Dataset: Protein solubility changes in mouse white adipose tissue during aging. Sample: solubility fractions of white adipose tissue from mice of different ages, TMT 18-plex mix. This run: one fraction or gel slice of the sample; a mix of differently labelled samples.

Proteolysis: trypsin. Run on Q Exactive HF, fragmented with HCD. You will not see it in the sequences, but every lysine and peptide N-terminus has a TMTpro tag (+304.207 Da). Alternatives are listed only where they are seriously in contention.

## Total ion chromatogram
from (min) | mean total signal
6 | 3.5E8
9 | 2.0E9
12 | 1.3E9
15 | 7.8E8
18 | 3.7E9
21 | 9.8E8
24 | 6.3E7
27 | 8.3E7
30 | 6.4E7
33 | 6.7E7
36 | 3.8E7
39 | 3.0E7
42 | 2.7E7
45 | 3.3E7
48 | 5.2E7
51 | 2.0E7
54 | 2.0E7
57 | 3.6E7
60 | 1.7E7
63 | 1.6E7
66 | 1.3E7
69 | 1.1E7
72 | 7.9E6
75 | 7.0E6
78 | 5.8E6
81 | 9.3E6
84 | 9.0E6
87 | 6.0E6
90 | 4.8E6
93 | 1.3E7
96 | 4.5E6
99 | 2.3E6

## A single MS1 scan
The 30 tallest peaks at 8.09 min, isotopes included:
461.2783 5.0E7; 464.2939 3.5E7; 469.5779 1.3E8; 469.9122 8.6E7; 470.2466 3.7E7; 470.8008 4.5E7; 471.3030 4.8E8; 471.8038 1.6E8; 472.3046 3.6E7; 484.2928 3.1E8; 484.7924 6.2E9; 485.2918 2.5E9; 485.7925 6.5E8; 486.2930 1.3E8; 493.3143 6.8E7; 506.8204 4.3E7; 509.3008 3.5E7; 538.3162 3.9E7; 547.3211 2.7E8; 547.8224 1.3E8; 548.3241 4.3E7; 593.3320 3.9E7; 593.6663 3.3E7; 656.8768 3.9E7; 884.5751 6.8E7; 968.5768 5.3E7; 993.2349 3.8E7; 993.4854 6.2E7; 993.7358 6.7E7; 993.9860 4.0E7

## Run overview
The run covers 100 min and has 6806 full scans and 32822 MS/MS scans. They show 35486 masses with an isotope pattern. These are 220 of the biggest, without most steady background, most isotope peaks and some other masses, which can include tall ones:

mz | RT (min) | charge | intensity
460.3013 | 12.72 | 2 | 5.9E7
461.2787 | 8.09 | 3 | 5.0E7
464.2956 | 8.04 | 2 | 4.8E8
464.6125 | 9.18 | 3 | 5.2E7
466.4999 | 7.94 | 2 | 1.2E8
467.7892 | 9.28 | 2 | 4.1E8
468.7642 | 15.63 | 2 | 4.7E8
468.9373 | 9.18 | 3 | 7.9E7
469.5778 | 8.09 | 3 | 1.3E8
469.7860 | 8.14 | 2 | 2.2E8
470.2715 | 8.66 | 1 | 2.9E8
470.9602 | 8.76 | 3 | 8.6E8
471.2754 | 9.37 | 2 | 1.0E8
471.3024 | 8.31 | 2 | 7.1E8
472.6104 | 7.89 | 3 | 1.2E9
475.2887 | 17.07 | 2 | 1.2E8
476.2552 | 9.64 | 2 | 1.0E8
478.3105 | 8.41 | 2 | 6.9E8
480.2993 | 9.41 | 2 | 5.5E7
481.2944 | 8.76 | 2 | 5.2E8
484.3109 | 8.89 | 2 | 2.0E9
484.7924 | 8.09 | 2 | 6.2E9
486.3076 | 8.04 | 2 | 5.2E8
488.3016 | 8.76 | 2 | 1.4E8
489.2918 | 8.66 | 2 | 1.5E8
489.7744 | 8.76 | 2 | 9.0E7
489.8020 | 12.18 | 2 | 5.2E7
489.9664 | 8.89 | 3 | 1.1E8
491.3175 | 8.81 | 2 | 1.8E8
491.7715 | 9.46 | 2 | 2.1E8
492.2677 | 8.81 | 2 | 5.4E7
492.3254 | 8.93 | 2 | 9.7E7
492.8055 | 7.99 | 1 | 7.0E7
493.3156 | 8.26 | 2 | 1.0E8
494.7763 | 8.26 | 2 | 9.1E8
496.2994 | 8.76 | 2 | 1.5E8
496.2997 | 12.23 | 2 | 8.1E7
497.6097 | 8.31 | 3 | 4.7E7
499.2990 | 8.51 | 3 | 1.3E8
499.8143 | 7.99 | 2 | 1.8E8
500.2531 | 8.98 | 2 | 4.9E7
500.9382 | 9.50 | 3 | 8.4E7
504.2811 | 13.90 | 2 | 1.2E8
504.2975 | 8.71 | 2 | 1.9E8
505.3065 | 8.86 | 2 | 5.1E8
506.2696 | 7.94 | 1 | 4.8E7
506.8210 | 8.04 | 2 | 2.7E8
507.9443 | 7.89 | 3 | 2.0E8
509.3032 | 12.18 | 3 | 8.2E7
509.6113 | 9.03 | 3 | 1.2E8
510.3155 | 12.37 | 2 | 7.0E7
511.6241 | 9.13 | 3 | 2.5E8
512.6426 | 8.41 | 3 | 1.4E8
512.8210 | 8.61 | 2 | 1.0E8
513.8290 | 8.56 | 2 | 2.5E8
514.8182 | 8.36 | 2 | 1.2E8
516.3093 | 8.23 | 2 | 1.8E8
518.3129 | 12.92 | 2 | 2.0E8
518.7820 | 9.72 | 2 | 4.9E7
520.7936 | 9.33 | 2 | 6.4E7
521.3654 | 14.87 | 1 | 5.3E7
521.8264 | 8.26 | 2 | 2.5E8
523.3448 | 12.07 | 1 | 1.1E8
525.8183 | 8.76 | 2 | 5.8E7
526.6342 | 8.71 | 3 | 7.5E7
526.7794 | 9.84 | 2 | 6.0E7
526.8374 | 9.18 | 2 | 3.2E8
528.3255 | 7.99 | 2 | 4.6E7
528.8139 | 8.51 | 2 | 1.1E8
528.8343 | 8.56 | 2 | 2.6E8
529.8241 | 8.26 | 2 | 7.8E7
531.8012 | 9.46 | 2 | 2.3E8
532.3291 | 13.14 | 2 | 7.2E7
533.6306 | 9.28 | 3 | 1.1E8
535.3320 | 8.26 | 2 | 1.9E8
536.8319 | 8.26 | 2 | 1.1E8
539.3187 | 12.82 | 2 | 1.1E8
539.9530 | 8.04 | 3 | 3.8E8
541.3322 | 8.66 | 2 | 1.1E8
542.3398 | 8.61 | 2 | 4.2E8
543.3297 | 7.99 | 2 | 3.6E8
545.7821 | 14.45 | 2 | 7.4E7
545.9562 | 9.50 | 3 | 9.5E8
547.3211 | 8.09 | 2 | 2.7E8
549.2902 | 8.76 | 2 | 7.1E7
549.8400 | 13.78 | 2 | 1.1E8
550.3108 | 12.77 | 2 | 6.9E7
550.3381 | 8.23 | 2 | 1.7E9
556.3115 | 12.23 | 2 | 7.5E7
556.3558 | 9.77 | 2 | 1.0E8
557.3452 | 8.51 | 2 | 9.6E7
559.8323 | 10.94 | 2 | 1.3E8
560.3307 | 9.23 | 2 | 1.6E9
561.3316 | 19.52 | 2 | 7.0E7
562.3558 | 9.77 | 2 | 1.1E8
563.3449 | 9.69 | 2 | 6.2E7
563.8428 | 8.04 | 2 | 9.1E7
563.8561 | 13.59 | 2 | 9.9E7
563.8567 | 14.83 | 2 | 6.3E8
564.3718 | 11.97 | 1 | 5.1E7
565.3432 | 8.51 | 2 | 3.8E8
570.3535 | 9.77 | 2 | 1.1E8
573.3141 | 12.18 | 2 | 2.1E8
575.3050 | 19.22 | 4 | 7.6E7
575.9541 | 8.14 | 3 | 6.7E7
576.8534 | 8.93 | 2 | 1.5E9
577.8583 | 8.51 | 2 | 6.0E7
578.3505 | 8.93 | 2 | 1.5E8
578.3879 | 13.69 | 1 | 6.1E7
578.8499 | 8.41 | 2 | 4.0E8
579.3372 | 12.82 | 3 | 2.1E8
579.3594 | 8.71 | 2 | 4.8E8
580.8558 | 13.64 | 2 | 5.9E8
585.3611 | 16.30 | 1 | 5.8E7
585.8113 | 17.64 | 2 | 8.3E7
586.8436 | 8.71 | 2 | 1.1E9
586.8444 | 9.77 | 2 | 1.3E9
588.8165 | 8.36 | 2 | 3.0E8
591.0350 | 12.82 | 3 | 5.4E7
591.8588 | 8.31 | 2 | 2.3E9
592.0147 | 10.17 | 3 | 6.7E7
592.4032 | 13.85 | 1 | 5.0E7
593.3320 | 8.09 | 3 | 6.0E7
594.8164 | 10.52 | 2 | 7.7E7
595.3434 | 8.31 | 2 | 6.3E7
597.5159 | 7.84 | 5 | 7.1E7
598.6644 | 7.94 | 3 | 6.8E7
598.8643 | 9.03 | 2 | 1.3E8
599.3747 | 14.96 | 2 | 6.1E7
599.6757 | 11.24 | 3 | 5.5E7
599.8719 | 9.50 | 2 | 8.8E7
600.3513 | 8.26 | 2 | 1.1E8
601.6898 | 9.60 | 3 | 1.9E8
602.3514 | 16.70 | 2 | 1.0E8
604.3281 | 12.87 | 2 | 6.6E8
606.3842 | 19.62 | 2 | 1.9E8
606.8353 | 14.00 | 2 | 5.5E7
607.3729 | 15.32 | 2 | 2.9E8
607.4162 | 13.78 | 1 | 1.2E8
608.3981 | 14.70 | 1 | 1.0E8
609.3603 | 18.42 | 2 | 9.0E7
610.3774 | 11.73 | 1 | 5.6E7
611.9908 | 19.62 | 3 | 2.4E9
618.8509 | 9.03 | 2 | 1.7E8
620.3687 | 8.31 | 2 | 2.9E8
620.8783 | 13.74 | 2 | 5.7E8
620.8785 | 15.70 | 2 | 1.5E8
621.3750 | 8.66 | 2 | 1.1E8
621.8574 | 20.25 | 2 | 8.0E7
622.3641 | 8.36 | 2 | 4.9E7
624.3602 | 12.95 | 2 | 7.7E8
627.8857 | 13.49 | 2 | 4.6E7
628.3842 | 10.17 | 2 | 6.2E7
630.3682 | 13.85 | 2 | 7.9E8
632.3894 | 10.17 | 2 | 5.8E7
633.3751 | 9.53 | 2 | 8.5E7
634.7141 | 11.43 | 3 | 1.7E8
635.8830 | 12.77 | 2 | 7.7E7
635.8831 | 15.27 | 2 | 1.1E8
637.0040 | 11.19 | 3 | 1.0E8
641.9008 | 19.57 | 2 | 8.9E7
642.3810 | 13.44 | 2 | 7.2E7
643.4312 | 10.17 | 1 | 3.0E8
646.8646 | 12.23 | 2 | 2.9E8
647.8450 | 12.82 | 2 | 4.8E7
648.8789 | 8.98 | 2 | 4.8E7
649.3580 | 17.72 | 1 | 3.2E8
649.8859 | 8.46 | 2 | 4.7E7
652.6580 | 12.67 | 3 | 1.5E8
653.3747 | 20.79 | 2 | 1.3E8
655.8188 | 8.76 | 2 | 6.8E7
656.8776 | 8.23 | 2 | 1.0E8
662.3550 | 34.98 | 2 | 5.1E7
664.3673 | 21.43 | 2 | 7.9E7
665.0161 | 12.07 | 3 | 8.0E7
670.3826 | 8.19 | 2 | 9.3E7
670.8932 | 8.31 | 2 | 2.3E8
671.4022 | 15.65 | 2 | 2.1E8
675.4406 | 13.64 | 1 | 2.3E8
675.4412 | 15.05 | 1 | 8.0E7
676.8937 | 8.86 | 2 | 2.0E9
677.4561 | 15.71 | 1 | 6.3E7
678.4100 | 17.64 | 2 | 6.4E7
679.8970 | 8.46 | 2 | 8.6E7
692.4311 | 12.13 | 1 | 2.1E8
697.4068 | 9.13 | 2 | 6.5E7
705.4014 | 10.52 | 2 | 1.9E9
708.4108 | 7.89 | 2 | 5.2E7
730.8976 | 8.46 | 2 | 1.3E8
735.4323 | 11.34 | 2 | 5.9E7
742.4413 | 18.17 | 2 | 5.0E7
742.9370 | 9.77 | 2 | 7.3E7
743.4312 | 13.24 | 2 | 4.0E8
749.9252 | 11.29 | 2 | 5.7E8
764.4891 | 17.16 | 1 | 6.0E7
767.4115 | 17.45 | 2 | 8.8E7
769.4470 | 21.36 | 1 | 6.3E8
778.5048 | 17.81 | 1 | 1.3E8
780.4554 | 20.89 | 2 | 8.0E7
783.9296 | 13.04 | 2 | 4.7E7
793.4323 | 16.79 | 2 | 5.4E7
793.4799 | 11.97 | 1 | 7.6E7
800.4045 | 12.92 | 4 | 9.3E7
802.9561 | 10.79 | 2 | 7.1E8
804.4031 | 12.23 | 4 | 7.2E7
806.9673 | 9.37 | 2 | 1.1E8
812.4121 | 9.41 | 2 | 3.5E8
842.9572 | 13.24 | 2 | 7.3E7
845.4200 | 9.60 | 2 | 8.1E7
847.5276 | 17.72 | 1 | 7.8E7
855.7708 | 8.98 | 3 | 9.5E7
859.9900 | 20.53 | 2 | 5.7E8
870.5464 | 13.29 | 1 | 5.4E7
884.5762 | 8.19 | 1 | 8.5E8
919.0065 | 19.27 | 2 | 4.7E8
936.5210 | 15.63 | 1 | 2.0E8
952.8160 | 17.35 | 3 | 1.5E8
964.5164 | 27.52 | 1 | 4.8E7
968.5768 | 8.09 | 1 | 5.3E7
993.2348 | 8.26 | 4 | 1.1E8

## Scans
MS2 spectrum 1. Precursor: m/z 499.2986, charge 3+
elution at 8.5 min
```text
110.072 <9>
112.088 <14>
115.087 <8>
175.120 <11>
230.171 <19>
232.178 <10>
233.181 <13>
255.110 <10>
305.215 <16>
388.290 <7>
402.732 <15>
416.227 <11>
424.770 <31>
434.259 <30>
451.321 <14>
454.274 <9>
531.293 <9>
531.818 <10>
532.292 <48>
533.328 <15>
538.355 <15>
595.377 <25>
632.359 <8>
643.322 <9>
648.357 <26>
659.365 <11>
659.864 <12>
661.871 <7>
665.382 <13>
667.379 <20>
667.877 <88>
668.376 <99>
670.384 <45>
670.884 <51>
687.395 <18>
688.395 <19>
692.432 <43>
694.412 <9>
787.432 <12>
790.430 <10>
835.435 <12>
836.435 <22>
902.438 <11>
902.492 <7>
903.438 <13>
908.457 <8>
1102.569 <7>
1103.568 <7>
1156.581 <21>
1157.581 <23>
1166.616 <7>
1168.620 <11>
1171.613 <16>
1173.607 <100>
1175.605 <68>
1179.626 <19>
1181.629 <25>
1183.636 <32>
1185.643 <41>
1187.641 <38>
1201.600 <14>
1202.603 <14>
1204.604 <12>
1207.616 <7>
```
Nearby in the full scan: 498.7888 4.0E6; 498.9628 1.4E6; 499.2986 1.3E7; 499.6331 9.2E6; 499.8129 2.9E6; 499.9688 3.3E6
Best hit: EVDRPGSK (0.99)
Protein: Large ribosomal subunit protein uL3 (Rpl3, P27659)
Peak labels: y1 451.321; y2 538.355; y3 595.377; y4 692.432; y5²⁺ 424.770; y7²⁺ 531.818; b1 434.259; b2 533.328; b3 648.357; b4²⁺ 402.732; b4-NH3 787.432; immonium R-NH3 112.088; whole tag 305.215

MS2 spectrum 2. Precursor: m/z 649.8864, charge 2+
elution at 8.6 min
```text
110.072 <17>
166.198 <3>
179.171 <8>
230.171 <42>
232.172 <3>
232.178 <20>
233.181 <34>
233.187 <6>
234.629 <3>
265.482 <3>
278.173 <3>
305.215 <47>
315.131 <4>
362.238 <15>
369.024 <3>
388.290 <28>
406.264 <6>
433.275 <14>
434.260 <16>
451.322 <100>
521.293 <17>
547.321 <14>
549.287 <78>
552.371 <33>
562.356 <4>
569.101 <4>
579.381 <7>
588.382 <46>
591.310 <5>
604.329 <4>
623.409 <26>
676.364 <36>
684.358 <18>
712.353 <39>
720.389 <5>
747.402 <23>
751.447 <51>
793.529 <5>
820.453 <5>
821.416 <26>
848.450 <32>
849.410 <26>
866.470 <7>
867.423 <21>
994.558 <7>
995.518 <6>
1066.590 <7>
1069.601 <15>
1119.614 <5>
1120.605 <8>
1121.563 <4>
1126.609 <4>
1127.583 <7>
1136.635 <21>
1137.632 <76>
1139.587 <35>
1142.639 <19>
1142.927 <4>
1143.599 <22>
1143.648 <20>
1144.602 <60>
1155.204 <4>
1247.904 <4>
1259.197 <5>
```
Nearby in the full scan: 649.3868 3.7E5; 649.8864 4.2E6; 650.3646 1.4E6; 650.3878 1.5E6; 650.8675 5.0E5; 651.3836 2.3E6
Best hit: GANEATK (0.98)
Protein: NHP2-like protein 1 (Snu13, Q9D0T1)
Peak labels: y1 451.322; y2 552.371; y3 623.409; b1 362.238; b2 433.275; b3 547.321; b4 676.364; b5 747.402; b6 848.450; a6 820.453; internal-ANE 315.131; whole tag 305.215

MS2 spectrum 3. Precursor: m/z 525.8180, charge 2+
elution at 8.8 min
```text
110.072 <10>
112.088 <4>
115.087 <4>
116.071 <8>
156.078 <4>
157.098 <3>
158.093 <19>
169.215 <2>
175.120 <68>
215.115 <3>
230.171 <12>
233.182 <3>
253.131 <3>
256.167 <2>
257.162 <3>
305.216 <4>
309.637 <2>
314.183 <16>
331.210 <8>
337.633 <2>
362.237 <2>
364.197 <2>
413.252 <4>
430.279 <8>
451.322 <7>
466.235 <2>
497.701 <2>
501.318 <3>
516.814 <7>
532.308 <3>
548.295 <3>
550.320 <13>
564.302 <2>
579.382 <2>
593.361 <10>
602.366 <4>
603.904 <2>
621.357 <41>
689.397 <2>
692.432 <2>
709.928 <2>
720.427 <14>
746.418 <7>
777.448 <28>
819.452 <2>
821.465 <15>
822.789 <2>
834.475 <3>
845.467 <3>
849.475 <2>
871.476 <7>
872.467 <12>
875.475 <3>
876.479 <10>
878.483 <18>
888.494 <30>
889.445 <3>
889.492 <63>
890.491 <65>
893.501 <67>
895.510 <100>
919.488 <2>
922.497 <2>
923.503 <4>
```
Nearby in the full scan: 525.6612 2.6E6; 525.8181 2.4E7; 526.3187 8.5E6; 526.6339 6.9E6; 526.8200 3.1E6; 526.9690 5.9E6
Best hit: GSTAVGVR (0.99)
Protein: Proteasome subunit alpha type-7 (Psma7, Q9Z2U0)
Peak labels: y1 175.120; y3 331.210; y4 430.279; y5 501.318; y6 602.366; y7 689.397; b1 362.237; b3 550.320; b4 621.357; b5 720.427; b6 777.448; y1-NH3 158.093; y2-NH3 257.162; y3-NH3 314.183; y4-NH3 413.252; b3-H2O 532.308; a4 593.361; a5 692.432; p-H2O²⁺ 516.814; internal-VGV 256.167; immonium R-NH3 112.088; whole tag 305.216

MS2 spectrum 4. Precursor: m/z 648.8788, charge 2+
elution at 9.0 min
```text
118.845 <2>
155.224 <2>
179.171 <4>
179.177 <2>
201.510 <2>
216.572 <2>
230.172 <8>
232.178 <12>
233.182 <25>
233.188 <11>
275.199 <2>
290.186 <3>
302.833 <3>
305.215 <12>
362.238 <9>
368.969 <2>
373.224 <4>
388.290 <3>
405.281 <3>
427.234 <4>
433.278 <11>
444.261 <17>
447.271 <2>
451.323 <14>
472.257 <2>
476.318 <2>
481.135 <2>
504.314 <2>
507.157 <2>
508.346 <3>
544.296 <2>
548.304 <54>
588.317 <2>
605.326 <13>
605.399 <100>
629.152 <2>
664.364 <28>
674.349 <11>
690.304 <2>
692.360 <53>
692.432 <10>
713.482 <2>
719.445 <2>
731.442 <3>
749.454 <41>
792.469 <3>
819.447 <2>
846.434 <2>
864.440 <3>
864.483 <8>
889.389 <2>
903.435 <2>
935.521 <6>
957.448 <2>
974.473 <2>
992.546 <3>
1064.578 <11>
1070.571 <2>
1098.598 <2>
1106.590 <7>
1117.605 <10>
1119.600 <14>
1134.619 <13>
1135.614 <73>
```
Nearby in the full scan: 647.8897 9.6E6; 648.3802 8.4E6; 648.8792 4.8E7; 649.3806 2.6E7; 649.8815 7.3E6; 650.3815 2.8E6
Best hit: GADGSPGK (0.99)
Protein: Collagen alpha-1(I) chain (Col1a1, P11087)
Peak labels: y1 451.323; y2 508.346; y3 605.399; y4 692.432; y5 749.454; y6 864.483; y7 935.521; b1 362.238; b2 433.278; b3 548.304; b4 605.326; b5 692.360; b7 846.434; y5-H2O 731.442; b5-H2O 674.349; a2 405.281; a5 664.364; whole tag 305.215

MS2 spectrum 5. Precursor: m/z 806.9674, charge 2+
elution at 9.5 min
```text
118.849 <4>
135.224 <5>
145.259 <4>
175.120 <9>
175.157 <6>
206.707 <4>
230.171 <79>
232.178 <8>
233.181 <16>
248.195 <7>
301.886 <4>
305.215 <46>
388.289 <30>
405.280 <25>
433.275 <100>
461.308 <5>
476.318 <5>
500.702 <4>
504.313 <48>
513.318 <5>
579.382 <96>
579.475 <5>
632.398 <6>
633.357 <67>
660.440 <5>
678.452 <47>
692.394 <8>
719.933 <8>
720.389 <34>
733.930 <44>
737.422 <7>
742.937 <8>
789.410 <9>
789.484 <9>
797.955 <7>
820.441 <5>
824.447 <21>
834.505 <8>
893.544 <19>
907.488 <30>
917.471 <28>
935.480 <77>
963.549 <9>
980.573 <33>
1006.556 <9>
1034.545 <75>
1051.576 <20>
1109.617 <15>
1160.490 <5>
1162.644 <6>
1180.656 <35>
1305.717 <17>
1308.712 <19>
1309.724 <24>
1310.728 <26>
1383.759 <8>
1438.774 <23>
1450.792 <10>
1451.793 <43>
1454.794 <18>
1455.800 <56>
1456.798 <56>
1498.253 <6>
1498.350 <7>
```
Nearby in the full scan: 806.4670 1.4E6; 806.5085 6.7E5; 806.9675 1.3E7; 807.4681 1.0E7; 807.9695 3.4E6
Best hit: QAESSQVKQ (0.99)
Protein: Kininogen 2 (Kng2, A0A338P699)
Peak labels: y2 579.382; y3 678.452; y5 893.544; y6 980.573; y7 1109.617; y8 1180.656; b1 433.275; b2 504.313; b3 633.357; b4 720.389; b6 935.480; b7 1034.545; b8²⁺ 733.930; y3-H2O 660.440; y4-NH3 789.484; y6-NH3 963.549; y8-H2O 1162.644; b5-H2O 789.410; b6-H2O 917.471; a1 405.280; a2 476.318; a4 692.394; a6 907.488; a7 1006.556; p-H2O²⁺ 797.955; whole tag 305.215

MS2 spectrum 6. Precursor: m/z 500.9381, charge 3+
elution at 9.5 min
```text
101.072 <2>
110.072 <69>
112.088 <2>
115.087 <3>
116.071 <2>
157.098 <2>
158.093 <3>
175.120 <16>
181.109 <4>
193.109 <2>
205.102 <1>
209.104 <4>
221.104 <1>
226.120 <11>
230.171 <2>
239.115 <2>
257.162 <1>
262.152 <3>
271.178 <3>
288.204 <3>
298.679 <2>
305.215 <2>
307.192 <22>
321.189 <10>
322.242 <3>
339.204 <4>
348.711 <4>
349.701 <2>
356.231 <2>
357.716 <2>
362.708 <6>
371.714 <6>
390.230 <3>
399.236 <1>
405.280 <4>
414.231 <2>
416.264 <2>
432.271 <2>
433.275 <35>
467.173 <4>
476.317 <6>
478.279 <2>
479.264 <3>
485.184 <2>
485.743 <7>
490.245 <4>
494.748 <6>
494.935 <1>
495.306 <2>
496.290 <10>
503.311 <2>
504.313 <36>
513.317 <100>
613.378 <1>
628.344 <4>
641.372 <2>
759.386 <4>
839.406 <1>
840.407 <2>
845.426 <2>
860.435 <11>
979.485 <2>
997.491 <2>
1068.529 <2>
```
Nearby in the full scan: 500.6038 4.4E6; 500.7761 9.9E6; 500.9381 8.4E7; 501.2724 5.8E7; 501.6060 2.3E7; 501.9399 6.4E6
Best hit: QAHTMDPQLR (0.99)
Protein: Fatty acid synthase (Fasn, P19096)
Peak labels: y1 175.120; y2 288.204; y3 416.264; y4 513.317; y4²⁺ 257.162; y5 628.344; y6 759.386; y7 860.435; y8 997.491; y9 1068.529; b1 433.275; b2 504.313; b3 641.372; b3²⁺ 321.189; b4²⁺ 371.714; b6²⁺ 494.748; y1-NH3 158.093; y2-NH3 271.178; y3-NH3 399.236; y4-H2O 495.306; y4-NH3 496.290; y8-H2O 979.485; y8-H2O²⁺ 490.245; b4-H2O²⁺ 362.708; b6-H2O²⁺ 485.743; a1 405.280; a2 476.317; a3 613.378; p-H2O³⁺ 494.935; internal-AH-CO 181.109; internal-AH 209.104; internal-HT-H2O 221.104; internal-PQ 226.120; internal-HT 239.115; internal-PQL 339.204; internal-HTMD 485.184; immonium Q 101.072; immonium H 110.072; immonium R-NH3 112.088; whole tag 305.215

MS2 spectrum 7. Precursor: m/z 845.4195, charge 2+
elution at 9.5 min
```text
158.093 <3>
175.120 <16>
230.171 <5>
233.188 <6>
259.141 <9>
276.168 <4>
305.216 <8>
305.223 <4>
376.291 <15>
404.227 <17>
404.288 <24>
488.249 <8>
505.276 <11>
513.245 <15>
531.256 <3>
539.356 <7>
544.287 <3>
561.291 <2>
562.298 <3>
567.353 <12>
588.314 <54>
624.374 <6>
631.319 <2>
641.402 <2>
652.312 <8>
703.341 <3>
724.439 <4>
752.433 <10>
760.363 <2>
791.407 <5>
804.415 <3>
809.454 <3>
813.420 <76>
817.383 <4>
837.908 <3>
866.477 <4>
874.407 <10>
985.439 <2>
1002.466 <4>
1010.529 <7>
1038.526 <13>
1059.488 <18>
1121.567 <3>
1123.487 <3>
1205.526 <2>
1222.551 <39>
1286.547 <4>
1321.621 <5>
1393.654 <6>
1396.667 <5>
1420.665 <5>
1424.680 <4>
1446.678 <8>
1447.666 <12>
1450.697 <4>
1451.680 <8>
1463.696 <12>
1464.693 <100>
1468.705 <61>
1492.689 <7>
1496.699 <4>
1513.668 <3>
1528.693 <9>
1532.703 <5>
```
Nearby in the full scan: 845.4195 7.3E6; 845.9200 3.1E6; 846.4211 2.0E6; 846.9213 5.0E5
Best hit: VYGQGGGDM(+15.99)TQTR (0.99)
Protein: Semenoclotin (Q62216)
Peak labels: y1 175.120; y2 276.168; y3 404.227; y4 505.276; y5 652.312; y11 1123.487; y12 1286.547; b1 404.288; b2 567.353; b3 624.374; b4 752.433; b5 809.454; b6 866.477; b8 1038.526; y1-NH3 158.093; y2-NH3 259.141; y4-NH3 488.249; y5-CH4SO 588.314; y6-CH4SO 703.341; y7-CH4SO 760.363; y8-CH4SO 817.383; y9-CH4SO 874.407; y10-CH4SO 1002.466; y11-CH4SO 1059.488; y12-CH4SO 1222.551; b9-CH4SO 1121.567; b11-H2O 1396.667; a1 376.291; a2 539.356; a4 724.439; a8 1010.529; p-CH4SO²⁺ 813.420; whole tag 305.216

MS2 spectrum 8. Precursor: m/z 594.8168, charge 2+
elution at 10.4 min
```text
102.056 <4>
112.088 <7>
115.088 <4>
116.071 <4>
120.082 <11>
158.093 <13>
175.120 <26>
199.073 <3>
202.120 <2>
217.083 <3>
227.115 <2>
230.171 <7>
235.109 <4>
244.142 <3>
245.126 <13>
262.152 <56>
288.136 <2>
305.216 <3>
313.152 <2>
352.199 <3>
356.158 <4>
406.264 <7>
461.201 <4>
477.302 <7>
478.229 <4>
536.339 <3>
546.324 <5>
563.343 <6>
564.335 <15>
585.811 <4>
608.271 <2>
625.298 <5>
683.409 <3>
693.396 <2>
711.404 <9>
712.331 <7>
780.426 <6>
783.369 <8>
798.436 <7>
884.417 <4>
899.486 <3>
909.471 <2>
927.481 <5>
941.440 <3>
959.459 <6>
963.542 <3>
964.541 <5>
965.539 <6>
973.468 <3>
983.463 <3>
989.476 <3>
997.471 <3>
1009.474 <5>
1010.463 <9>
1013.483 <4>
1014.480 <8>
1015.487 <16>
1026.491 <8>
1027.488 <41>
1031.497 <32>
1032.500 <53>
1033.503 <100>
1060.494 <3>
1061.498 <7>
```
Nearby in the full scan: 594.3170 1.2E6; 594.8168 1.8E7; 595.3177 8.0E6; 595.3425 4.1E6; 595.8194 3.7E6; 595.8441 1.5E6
Best hit: TASFSESR (0.99)
Protein: ATP-citrate synthase (Acly, Q91V92)
Peak labels: y1 175.120; y2 262.152; y4 478.229; y5 625.298; y5²⁺ 313.152; y6 712.331; y7 783.369; b1 406.264; b2 477.302; b3 564.335; b4 711.404; b5 798.436; b6 927.481; y1-NH3 158.093; y2-H2O 244.142; y2-NH3 245.126; y4-NH3 461.201; y5-NH3 608.271; b3-H2O 546.324; b4-H2O 693.396; b5-H2O 780.426; b6-H2O 909.471; a3 536.339; a4 683.409; a6 899.486; p-H2O²⁺ 585.811; immonium E 102.056; immonium R-NH3 112.088; immonium F 120.082; whole tag 305.216

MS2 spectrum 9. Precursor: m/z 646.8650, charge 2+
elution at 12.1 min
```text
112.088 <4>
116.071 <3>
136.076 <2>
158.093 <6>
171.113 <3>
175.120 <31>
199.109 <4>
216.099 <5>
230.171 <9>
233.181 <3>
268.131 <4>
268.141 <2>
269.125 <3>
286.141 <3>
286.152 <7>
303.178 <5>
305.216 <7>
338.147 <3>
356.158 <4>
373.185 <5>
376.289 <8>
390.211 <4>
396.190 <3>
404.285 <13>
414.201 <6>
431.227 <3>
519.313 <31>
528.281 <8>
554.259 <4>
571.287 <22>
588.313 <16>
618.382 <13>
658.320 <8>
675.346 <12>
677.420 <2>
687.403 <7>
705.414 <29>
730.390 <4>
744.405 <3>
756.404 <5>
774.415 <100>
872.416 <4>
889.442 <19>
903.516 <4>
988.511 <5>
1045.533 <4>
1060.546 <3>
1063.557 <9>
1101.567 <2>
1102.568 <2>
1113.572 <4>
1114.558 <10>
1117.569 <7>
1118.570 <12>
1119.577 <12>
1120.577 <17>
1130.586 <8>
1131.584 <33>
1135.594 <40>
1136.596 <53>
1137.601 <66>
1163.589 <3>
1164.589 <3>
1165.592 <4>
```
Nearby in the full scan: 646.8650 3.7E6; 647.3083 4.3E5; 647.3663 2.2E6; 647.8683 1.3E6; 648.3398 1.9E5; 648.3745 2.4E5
Best hit: VDVSPTSQR (0.99)
Protein: Aconitate hydratase, mitochondrial (Aco2, Q99KI0)
Peak labels: y1 175.120; y2 303.178; y3 390.211; y5 588.313; y6 675.346; y7 774.415; y8 889.442; b1 404.285; b2 519.313; b3 618.382; b4 705.414; b6 903.516; y1-NH3 158.093; y2-NH3 286.152; y3-NH3 373.185; y5-NH3 571.287; y6-NH3 658.320; y7-H2O 756.404; y8-NH3 872.416; b4-H2O 687.403; a1 376.289; a4 677.420; internal-PT-CO 171.113; internal-PT 199.109; internal-SQ 216.099; internal-SPT-H2O 268.131; internal-SPT 286.141; internal-PTSQ 414.201; immonium R-NH3 112.088; whole tag 305.216

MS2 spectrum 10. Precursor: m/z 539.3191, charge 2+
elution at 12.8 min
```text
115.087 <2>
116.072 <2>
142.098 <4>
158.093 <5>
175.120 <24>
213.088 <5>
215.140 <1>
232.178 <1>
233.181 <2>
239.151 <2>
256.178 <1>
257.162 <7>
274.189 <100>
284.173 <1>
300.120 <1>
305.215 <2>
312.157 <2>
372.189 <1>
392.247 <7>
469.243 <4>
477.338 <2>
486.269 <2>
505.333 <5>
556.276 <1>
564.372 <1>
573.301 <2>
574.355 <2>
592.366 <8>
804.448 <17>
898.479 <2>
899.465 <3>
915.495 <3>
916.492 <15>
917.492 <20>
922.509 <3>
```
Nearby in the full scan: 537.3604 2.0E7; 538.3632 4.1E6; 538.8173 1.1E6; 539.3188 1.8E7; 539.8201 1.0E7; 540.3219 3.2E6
Best hit: SISPDVR (0.98)
Protein: Fibronectin (Fn1, P11276)
Peak labels: y1 175.120; y2 274.189; y4 486.269; y5 573.301; b1 392.247; b2 505.333; b3 592.366; b5 804.448; y1-NH3 158.093; y2-H2O 256.178; y2-NH3 257.162; y3-NH3 372.189; y4-NH3 469.243; y5-NH3 556.276; b3-H2O 574.355; a2 477.338; a3 564.372; internal-PD 213.088; internal-SPD 300.120; internal-PDV 312.157; whole tag 305.215

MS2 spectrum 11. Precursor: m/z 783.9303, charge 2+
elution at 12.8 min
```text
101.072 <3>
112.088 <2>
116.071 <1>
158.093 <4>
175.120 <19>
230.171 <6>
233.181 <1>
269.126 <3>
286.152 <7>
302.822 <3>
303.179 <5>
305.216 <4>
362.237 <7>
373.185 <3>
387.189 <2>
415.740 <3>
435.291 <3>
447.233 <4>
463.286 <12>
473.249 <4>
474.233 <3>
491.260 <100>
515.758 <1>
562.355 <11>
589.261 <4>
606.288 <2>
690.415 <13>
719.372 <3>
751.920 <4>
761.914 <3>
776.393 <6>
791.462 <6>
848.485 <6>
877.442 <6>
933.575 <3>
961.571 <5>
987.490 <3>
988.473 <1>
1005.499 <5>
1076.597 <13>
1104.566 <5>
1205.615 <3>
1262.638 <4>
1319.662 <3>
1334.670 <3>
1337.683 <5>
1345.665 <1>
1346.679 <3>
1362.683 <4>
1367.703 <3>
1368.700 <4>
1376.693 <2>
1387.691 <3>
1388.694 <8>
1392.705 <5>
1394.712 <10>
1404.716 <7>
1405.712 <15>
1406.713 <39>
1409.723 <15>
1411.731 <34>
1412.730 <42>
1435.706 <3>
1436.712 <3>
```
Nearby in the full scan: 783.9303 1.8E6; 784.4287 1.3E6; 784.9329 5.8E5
Best hit: GTVQTGLDTSQR (0.99)
Protein: Perilipin-4 (Plin4, O88492)
Peak labels: y1 175.120; y2 303.179; y4 491.260; y5 606.288; y6 719.372; y7 776.393; y8 877.442; y9 1005.499; y10 1104.566; y11 1205.615; b1 362.237; b2 463.286; b3 562.355; b4 690.415; b5 791.462; b6 848.485; b7 961.571; b8 1076.597; y1-NH3 158.093; y2-NH3 286.152; y3-NH3 373.185; y4-H2O 473.249; y4-NH3 474.233; y5-NH3 589.261; y9-H2O 987.490; y9-NH3 988.473; a2 435.291; a7 933.575; internal-TGLD 387.189; immonium Q 101.072; immonium R-NH3 112.088; whole tag 305.216

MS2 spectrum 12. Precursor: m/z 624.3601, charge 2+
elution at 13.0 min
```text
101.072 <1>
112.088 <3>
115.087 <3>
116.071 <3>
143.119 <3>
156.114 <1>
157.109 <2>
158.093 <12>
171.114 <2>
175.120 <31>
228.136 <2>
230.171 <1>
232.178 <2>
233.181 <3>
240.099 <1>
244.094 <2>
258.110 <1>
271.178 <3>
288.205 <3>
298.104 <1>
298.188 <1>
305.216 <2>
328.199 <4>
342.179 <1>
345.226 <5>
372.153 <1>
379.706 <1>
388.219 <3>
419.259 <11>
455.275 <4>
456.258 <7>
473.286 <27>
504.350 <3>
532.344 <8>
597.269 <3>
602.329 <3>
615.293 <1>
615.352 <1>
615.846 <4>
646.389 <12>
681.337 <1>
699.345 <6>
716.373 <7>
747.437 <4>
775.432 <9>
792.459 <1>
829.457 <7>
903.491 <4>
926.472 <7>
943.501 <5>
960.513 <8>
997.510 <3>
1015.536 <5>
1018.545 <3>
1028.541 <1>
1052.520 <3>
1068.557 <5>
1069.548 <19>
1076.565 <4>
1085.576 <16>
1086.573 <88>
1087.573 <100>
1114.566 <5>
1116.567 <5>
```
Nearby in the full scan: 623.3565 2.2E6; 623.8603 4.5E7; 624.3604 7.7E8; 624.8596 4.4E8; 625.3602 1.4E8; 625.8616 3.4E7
Best hit: NLNEQGLR (0.99)
Protein: Collagen alpha-2(VI) chain (Col6a2, Q02788)
Peak labels: y1 175.120; y2 288.205; y3 345.226; y4 473.286; y5 602.329; y6 716.373; y7 829.457; b1 419.259; b2 532.344; b3 646.389; b4 775.432; b5 903.491; b6 960.513; y1-H2O 157.109; y1-NH3 158.093; y2-NH3 271.178; y3-NH3 328.199; y4-H2O 455.275; y4-NH3 456.258; y6-NH3 699.345; a2 504.350; a4 747.437; p-H2O²⁺ 615.352; p-NH3²⁺ 615.846; internal-NEQ 372.153; immonium Q 101.072; immonium R-NH3 112.088; whole tag 305.216

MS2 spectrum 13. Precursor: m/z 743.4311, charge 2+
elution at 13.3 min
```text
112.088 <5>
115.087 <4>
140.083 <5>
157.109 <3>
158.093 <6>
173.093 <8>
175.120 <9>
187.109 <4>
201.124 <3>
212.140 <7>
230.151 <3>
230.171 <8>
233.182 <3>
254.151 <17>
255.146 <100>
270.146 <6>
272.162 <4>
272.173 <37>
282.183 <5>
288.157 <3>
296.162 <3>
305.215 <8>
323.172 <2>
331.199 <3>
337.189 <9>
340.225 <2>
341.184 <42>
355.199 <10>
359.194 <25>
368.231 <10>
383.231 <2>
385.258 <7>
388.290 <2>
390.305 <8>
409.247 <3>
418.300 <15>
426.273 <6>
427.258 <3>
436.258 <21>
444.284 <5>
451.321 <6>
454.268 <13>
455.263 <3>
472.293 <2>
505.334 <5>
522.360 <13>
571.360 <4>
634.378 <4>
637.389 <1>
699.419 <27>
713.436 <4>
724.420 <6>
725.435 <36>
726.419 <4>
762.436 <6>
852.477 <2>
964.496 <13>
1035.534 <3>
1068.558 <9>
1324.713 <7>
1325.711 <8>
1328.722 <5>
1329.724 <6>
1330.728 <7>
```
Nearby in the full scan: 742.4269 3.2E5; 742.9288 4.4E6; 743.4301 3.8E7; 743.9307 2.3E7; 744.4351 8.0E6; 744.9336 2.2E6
Best hit: ISEQSDAK (0.90)
Protein: ATP synthase F(1) complex subunit alpha, mitochondrial (Atp5f1a, Q03265)
Peak labels: y1 451.321; y2 522.360; y3 637.389; y4 724.420; y5 852.477; y7 1068.558; b1 418.300; b2 505.334; b3 634.378; b4 762.436; b6 964.496; b7 1035.534; a1 390.305; whole tag 305.215

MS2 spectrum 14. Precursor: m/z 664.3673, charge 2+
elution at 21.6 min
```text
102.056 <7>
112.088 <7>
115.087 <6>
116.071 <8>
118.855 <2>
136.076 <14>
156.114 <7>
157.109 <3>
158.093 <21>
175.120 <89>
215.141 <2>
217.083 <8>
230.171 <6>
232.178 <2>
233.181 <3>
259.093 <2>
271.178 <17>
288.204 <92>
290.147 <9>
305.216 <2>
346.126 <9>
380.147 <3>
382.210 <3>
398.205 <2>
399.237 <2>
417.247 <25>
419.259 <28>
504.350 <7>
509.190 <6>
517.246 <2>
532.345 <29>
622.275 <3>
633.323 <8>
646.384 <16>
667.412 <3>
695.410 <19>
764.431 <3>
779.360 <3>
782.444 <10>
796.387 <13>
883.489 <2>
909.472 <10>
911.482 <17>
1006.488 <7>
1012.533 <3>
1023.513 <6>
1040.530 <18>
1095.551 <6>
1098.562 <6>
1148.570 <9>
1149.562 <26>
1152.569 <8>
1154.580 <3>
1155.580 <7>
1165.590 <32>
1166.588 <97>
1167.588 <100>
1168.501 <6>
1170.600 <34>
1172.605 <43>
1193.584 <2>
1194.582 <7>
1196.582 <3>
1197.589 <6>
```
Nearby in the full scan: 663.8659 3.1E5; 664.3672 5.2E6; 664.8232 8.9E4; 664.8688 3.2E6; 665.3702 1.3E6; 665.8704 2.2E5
Best hit: NIYSEELR (0.99)
Protein: Prelamin-A/C (Lmna, P48678)
Peak labels: y1 175.120; y2 288.204; y3 417.247; y5 633.323; y6 796.387; y7 909.472; b1 419.259; b2 532.345; b3 695.410; b4 782.444; b5 911.482; b6 1040.530; y1-H2O 157.109; y1-NH3 158.093; y2-NH3 271.178; y3-H2O 399.237; y6-NH3 779.360; b4-H2O 764.431; a2 504.350; a3 667.412; a5 883.489; a6 1012.533; internal-SE 217.083; internal-EE 259.093; internal-SEE 346.126; internal-YSE 380.147; internal-YSEE 509.190; immonium E 102.056; immonium R-NH3 112.088; immonium Y 136.076; whole tag 305.216

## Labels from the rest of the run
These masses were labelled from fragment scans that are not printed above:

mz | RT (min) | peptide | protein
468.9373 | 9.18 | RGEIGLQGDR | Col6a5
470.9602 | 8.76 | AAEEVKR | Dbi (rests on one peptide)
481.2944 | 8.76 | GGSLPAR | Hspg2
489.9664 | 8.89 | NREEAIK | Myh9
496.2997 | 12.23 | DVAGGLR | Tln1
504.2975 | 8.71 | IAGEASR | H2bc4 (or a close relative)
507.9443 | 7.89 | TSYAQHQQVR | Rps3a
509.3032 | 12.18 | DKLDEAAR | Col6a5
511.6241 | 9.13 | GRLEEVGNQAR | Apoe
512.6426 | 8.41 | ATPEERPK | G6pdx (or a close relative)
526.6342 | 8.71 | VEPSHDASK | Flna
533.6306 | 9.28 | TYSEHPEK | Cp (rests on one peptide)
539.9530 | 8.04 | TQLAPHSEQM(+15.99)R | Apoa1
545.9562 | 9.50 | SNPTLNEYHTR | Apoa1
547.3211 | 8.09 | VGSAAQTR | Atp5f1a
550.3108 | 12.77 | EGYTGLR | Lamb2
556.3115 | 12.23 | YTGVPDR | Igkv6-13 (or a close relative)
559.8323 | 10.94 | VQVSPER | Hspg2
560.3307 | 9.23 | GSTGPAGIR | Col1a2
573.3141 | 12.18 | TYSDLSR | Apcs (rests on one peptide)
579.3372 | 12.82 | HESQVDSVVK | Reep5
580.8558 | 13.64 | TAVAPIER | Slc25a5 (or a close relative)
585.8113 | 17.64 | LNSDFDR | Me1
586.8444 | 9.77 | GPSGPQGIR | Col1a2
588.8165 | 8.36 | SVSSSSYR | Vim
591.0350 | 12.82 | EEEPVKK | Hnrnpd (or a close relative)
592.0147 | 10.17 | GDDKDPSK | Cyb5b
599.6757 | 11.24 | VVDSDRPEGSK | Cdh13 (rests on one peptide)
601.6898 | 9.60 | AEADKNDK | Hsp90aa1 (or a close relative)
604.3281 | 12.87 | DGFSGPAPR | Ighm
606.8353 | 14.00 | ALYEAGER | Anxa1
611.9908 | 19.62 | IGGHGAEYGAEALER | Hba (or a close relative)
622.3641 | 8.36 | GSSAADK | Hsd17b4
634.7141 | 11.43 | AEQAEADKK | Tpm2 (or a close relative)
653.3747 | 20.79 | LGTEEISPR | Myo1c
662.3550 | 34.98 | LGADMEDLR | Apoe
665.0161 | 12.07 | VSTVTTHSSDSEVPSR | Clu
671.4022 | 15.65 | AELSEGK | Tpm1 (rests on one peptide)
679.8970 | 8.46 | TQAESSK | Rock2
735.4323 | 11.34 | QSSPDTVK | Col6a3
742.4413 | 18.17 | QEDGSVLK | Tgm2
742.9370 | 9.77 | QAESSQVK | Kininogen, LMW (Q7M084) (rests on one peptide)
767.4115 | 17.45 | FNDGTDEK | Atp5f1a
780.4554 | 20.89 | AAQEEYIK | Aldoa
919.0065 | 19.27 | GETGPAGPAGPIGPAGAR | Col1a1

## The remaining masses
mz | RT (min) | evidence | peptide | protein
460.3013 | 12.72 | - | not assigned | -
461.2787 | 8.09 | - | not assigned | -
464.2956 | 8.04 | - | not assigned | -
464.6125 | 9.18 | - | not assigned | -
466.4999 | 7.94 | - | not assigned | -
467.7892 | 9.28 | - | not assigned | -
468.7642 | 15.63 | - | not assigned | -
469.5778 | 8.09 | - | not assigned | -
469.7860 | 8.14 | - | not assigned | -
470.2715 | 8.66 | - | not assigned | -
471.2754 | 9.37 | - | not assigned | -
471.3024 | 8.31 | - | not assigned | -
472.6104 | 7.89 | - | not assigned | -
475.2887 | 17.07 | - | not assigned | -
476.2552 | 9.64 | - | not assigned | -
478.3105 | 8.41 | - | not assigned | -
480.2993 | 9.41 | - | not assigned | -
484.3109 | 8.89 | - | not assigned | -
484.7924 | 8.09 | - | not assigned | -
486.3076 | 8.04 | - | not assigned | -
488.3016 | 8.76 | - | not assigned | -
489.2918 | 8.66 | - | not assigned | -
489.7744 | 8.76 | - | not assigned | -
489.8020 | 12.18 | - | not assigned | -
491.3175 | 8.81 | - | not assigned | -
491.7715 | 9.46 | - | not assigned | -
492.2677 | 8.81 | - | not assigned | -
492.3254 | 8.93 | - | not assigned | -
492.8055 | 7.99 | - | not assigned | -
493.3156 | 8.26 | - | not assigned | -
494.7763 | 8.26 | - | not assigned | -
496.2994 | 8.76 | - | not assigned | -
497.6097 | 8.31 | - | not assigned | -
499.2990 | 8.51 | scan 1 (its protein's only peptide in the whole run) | EVDRPGSK | Rpl3 (rests on one peptide)
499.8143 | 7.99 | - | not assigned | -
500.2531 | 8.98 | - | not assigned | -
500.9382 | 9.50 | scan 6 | QAHTMDPQLR | Fasn
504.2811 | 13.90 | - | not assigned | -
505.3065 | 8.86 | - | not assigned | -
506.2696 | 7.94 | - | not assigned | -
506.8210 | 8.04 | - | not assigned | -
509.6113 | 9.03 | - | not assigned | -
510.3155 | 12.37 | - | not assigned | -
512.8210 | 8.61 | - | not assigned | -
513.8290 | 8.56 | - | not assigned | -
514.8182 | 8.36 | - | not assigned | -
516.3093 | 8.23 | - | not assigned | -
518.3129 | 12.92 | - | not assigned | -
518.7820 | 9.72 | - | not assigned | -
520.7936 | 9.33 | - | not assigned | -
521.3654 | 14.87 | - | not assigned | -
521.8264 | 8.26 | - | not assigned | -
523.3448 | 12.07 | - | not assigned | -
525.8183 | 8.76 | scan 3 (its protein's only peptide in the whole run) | GSTAVGVR | Psma7 (rests on one peptide)
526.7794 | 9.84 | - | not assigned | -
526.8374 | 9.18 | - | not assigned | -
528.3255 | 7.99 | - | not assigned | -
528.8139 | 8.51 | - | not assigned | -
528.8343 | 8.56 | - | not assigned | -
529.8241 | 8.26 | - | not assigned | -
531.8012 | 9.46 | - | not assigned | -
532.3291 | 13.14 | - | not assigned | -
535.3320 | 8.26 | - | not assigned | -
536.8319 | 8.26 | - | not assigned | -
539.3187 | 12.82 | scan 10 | SISPDVR | Fn1
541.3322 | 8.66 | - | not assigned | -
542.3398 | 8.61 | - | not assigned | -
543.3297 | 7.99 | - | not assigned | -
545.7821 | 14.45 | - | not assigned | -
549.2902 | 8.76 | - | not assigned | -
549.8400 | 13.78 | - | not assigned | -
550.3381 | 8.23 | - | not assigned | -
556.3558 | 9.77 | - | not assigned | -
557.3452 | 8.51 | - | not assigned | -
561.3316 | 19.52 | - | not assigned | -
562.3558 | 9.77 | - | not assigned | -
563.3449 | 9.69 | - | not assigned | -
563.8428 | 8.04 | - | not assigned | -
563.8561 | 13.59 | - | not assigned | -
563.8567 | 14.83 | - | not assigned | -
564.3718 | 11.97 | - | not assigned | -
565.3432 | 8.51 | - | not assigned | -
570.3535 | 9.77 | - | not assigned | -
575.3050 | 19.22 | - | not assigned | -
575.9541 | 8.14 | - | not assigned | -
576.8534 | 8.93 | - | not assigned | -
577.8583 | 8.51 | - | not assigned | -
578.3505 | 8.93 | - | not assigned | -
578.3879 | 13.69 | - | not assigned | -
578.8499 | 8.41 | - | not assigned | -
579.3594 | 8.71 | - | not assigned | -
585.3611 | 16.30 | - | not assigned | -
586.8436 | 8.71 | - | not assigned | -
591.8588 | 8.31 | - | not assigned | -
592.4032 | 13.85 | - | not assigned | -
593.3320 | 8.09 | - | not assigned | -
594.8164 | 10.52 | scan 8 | TASFSESR | Acly
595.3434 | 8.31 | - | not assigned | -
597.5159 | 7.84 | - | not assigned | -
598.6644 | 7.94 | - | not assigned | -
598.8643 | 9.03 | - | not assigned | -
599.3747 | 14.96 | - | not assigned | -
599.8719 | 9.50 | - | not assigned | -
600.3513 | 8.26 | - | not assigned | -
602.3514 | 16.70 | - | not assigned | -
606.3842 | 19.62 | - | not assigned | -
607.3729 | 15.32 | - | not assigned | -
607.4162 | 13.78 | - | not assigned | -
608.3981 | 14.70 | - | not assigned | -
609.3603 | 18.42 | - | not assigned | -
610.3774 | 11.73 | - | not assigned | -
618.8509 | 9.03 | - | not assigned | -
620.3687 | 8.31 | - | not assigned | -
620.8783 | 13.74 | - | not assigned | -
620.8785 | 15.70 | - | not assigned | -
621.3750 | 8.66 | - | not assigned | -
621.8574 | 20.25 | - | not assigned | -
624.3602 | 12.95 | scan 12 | NLNEQGLR | Col6a2
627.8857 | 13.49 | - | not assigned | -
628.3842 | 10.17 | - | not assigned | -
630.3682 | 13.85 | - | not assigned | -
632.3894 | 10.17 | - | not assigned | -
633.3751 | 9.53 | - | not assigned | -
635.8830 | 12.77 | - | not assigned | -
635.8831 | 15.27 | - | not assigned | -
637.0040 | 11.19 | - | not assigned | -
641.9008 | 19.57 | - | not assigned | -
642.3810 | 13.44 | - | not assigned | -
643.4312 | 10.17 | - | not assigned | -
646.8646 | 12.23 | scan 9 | VDVSPTSQR | Aco2
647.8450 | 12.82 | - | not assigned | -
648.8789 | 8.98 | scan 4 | GADGSPGK | Col1a1
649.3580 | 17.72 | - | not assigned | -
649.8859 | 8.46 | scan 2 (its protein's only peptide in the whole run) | GANEATK | Snu13 (rests on one peptide)
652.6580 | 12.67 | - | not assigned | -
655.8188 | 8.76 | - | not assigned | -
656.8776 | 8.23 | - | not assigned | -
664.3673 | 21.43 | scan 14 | NIYSEELR | Lmna
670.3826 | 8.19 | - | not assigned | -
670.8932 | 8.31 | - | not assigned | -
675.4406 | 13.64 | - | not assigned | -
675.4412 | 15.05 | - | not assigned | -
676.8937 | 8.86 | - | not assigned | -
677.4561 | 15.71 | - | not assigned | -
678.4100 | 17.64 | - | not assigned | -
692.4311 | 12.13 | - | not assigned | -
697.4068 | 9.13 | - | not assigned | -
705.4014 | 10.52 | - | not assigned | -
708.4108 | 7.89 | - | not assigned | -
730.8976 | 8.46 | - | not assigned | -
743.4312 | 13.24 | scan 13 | ISEQSDAK | Atp5f1a
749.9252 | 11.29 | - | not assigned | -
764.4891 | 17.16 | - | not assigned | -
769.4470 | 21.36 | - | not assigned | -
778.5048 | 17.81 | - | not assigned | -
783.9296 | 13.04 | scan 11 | GTVQTGLDTSQR | Plin4
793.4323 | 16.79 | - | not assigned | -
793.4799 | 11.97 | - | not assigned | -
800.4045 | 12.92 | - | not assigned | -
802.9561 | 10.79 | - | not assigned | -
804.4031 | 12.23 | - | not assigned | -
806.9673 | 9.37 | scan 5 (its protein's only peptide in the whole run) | QAESSQVKQ | Kng2 (rests on one peptide)
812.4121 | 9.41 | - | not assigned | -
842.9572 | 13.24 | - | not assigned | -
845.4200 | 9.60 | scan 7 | VYGQGGGDM(+15.99)TQTR | Semenoclotin (Q62216)
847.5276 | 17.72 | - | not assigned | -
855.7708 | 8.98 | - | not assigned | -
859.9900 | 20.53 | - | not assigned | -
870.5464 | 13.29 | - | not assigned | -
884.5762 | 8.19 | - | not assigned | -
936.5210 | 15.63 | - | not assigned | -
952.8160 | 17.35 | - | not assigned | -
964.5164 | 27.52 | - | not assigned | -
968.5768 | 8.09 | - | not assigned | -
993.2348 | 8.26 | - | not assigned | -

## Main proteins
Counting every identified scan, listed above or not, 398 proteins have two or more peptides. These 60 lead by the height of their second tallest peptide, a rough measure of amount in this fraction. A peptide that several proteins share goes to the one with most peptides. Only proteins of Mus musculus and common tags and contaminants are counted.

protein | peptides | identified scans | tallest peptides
Collagen alpha-2(I) chain (Col1a2, Q01149) | 4 | 11 | 1.6E9 1.3E9 1.2E6
ATP synthase F(1) complex subunit alpha, mitochondrial (Atp5f1a, Q03265) | 6 | 16 | 4.1E8 4.0E8 2.7E8
Apolipoprotein A-I (Apoa1, Q00623) | 3 | 9 | 9.5E8 3.8E8 3.9E7
Histone H2B type 1-C/E/G (H2bc4, Q6ZWY9) (or a close relative) | 2 | 4 | 1.5E9 1.9E8
Basement membrane-specific heparan sulfate proteoglycan core protein (Hspg2, E9PZ16) | 9 | 28 | 5.2E8 1.3E8 2.9E7
Collagen alpha-5(VI) chain (Col6a5, A6H584) | 6 | 19 | 8.2E7 7.9E7 1.8E7
Apolipoprotein E (Apoe, P08226) | 7 | 24 | 2.5E8 5.1E7 4.8E6
ATP-citrate synthase (Acly, Q91V92) | 3 | 5 | 7.7E7 5.0E7 9.0E6
Collagen alpha-1(I) chain (Col1a1, P11087) | 8 | 14 | 4.7E8 4.8E7 2.1E7
Myosin-9 (Myh9, Q8VDD5) | 8 | 22 | 1.1E8 4.3E7 1.6E7
Laminin subunit beta-2 (Lamb2, Q61292) | 4 | 10 | 6.9E7 4.2E7 5.1E6
Small ribosomal subunit protein eS1 (Rps3a, P97351) | 3 | 4 | 2.0E8 3.7E7 2.8E7
Fructose-bisphosphate aldolase A (Aldoa, P05064) | 4 | 8 | 8.0E7 3.3E7 7.3E6
Protein disulfide-isomerase (P4hb, P09103) | 4 | 13 | 4.1E7 2.9E7 2.8E7
Filamin-A (Flna, Q8BTM8) | 5 | 8 | 7.5E7 2.9E7 6.7E6
Tensin-1 (Tns1, E9Q0S6) | 3 | 4 | 3.1E7 2.4E7 5.0E5
Triosephosphate isomerase (Tpi1, P17751) | 2 | 4 | 2.5E7 2.4E7
Unconventional myosin-Ic (Myo1c, Q9WTI7) | 4 | 8 | 1.3E8 2.3E7 2.1E6
Glucose-6-phosphate 1-dehydrogenase X (G6pdx, Q00612) | 3 | 7 | 1.4E8 2.3E7 1.3E5
Collagen alpha-3(VI) chain (Col6a3, E9PWQ3) | 6 | 24 | 5.9E7 2.2E7 1.2E7
Pyruvate carboxylase, mitochondrial (Pc, Q05920) | 6 | 15 | 2.3E7 2.2E7 2.1E7
Myosin-11 (Myh11, O08638) | 16 | 53 | 3.1E7 2.1E7 7.7E6
Citrate synthase, mitochondrial (Cs, Q9CZU6) | 3 | 6 | 2.8E7 2.1E7 7.5E6
Vimentin (Vim, P20152) | 13 | 80 | 3.0E8 2.0E7 2.0E7
Tropomyosin beta chain (Tpm2, P58774) | 3 | 10 | 1.7E8 1.7E7 1.8E6
Plectin (Plec, Q9QXS1) | 13 | 23 | 1.9E7 1.5E7 2.5E6
Semenoclotin (Q62216) | 5 | 21 | 8.1E7 1.5E7 8.2E6
Keratin, type I cytoskeletal 9 (KRT9, P35527, Homo sapiens), a common contaminant | 3 | 12 | 2.9E7 1.4E7 1.5E5
Receptor expression-enhancing protein (Reep5, G3X8R0) | 2 | 9 | 2.1E8 1.4E7
Cytoplasmic dynein 1 heavy chain 1 (Dync1h1, Q9JHU4) | 10 | 15 | 2.1E7 1.2E7 3.7E6
Talin-1 (Tln1, P26039) | 8 | 17 | 8.1E7 1.1E7 5.7E6
Protein-glutamine gamma-glutamyltransferase 2 (Tgm2, P21981) | 2 | 12 | 5.0E7 1.1E7
Band 4.1-like protein 2 (Epb41l2, O70318) | 7 | 10 | 2.0E7 9.9E6 9.1E6
Heterogeneous nuclear ribonucleoprotein M (Hnrnpm, Q9D0E1) | 4 | 6 | 1.2E7 9.7E6 6.4E6
Clathrin heavy chain 1 (Cltc, Q68FD5) | 5 | 8 | 2.2E7 9.6E6 5.8E6
Spectrin alpha chain, non-erythrocytic 1 (Sptan1, P16546) | 10 | 21 | 1.0E7 9.2E6 7.3E6
UBX domain-containing protein 1 (Ubxn1, Q922Y1) | 2 | 3 | 9.7E6 9.0E6
Nidogen-1 (Nid1, P10493) | 3 | 9 | 2.6E7 7.8E6 8.6E4
Large ribosomal subunit protein eL13 (Rpl13, P47963) | 3 | 5 | 2.1E7 7.8E6 1.9E6
Vinculin (Vcl, Q64727) | 6 | 21 | 8.9E6 7.7E6 3.2E6
Immunoglobulin kappa variable 6-13 (Igkv6-13, A0A0G2JGY3) (or a close relative) | 2 | 2 | 7.5E7 7.6E6
Ribosome-binding protein 1 (Rrbp1, Q99PL5) | 6 | 8 | 7.5E6 7.4E6 1.1E6
Moesin (Msn, P26041) | 5 | 21 | 1.1E7 7.3E6 1.5E6
Fatty acid synthase (Fasn, P19096) | 9 | 37 | 8.4E7 7.2E6 6.4E6
Coatomer subunit delta (Arcn1, Q5XJY5) | 3 | 5 | 7.3E6 6.1E6 3.5E5
RNA-binding motif protein, X chromosome (Rbmx, Q9WV02) (or a close relative) | 3 | 4 | 7.0E6 5.6E6 4.9E5
Beta-globin (Hbb-bs, A8DUK4) | 4 | 26 | 3.1E7 5.0E6 9.3E5
Annexin A6 (Anxa6, P14824) | 4 | 12 | 1.8E7 4.7E6 2.2E6
Radixin (Rdx, P26043) | 3 | 4 | 1.3E7 4.7E6 9.7E4
Laminin subunit beta-1 (Lamb1, P02469) | 5 | 10 | 3.4E7 4.6E6 9.5E5
Prelamin-A/C (Lmna, P48678) | 7 | 23 | 7.9E7 4.3E6 1.4E6
ATP synthase F(1) complex catalytic subunit beta, mitochondrial (Atp5f1b, P56480) | 4 | 11 | 9.2E6 4.2E6 1.8E5
Stress-70 protein, mitochondrial (Hspa9, P38647) | 5 | 8 | 8.1E6 4.1E6 3.4E6
Antithrombin-III (Serpinc1, P32261) | 2 | 5 | 2.3E7 4.1E6
NADPH--cytochrome P450 reductase (Por, P37040) | 2 | 5 | 6.7E6 4.1E6
Actin, cytoplasmic 2 (Actg1, P63260) (or a close relative) | 2 | 4 | 1.1E7 4.1E6
Beta-1-syntrophin (Sntb1, Q99L88) | 3 | 3 | 5.7E6 4.0E6 2.3E5
LIM and SH3 domain protein 1 (Lasp1, Q61792) | 3 | 7 | 5.4E6 3.9E6 4.2E5
Keratin, type I cytoskeletal 10 (KRT10, P13645, Homo sapiens), a common contaminant | 4 | 6 | 5.1E6 3.9E6 7.0E4
Fibrinogen alpha chain (Fga, E9PV24) | 2 | 12 | 8.0E6 3.8E6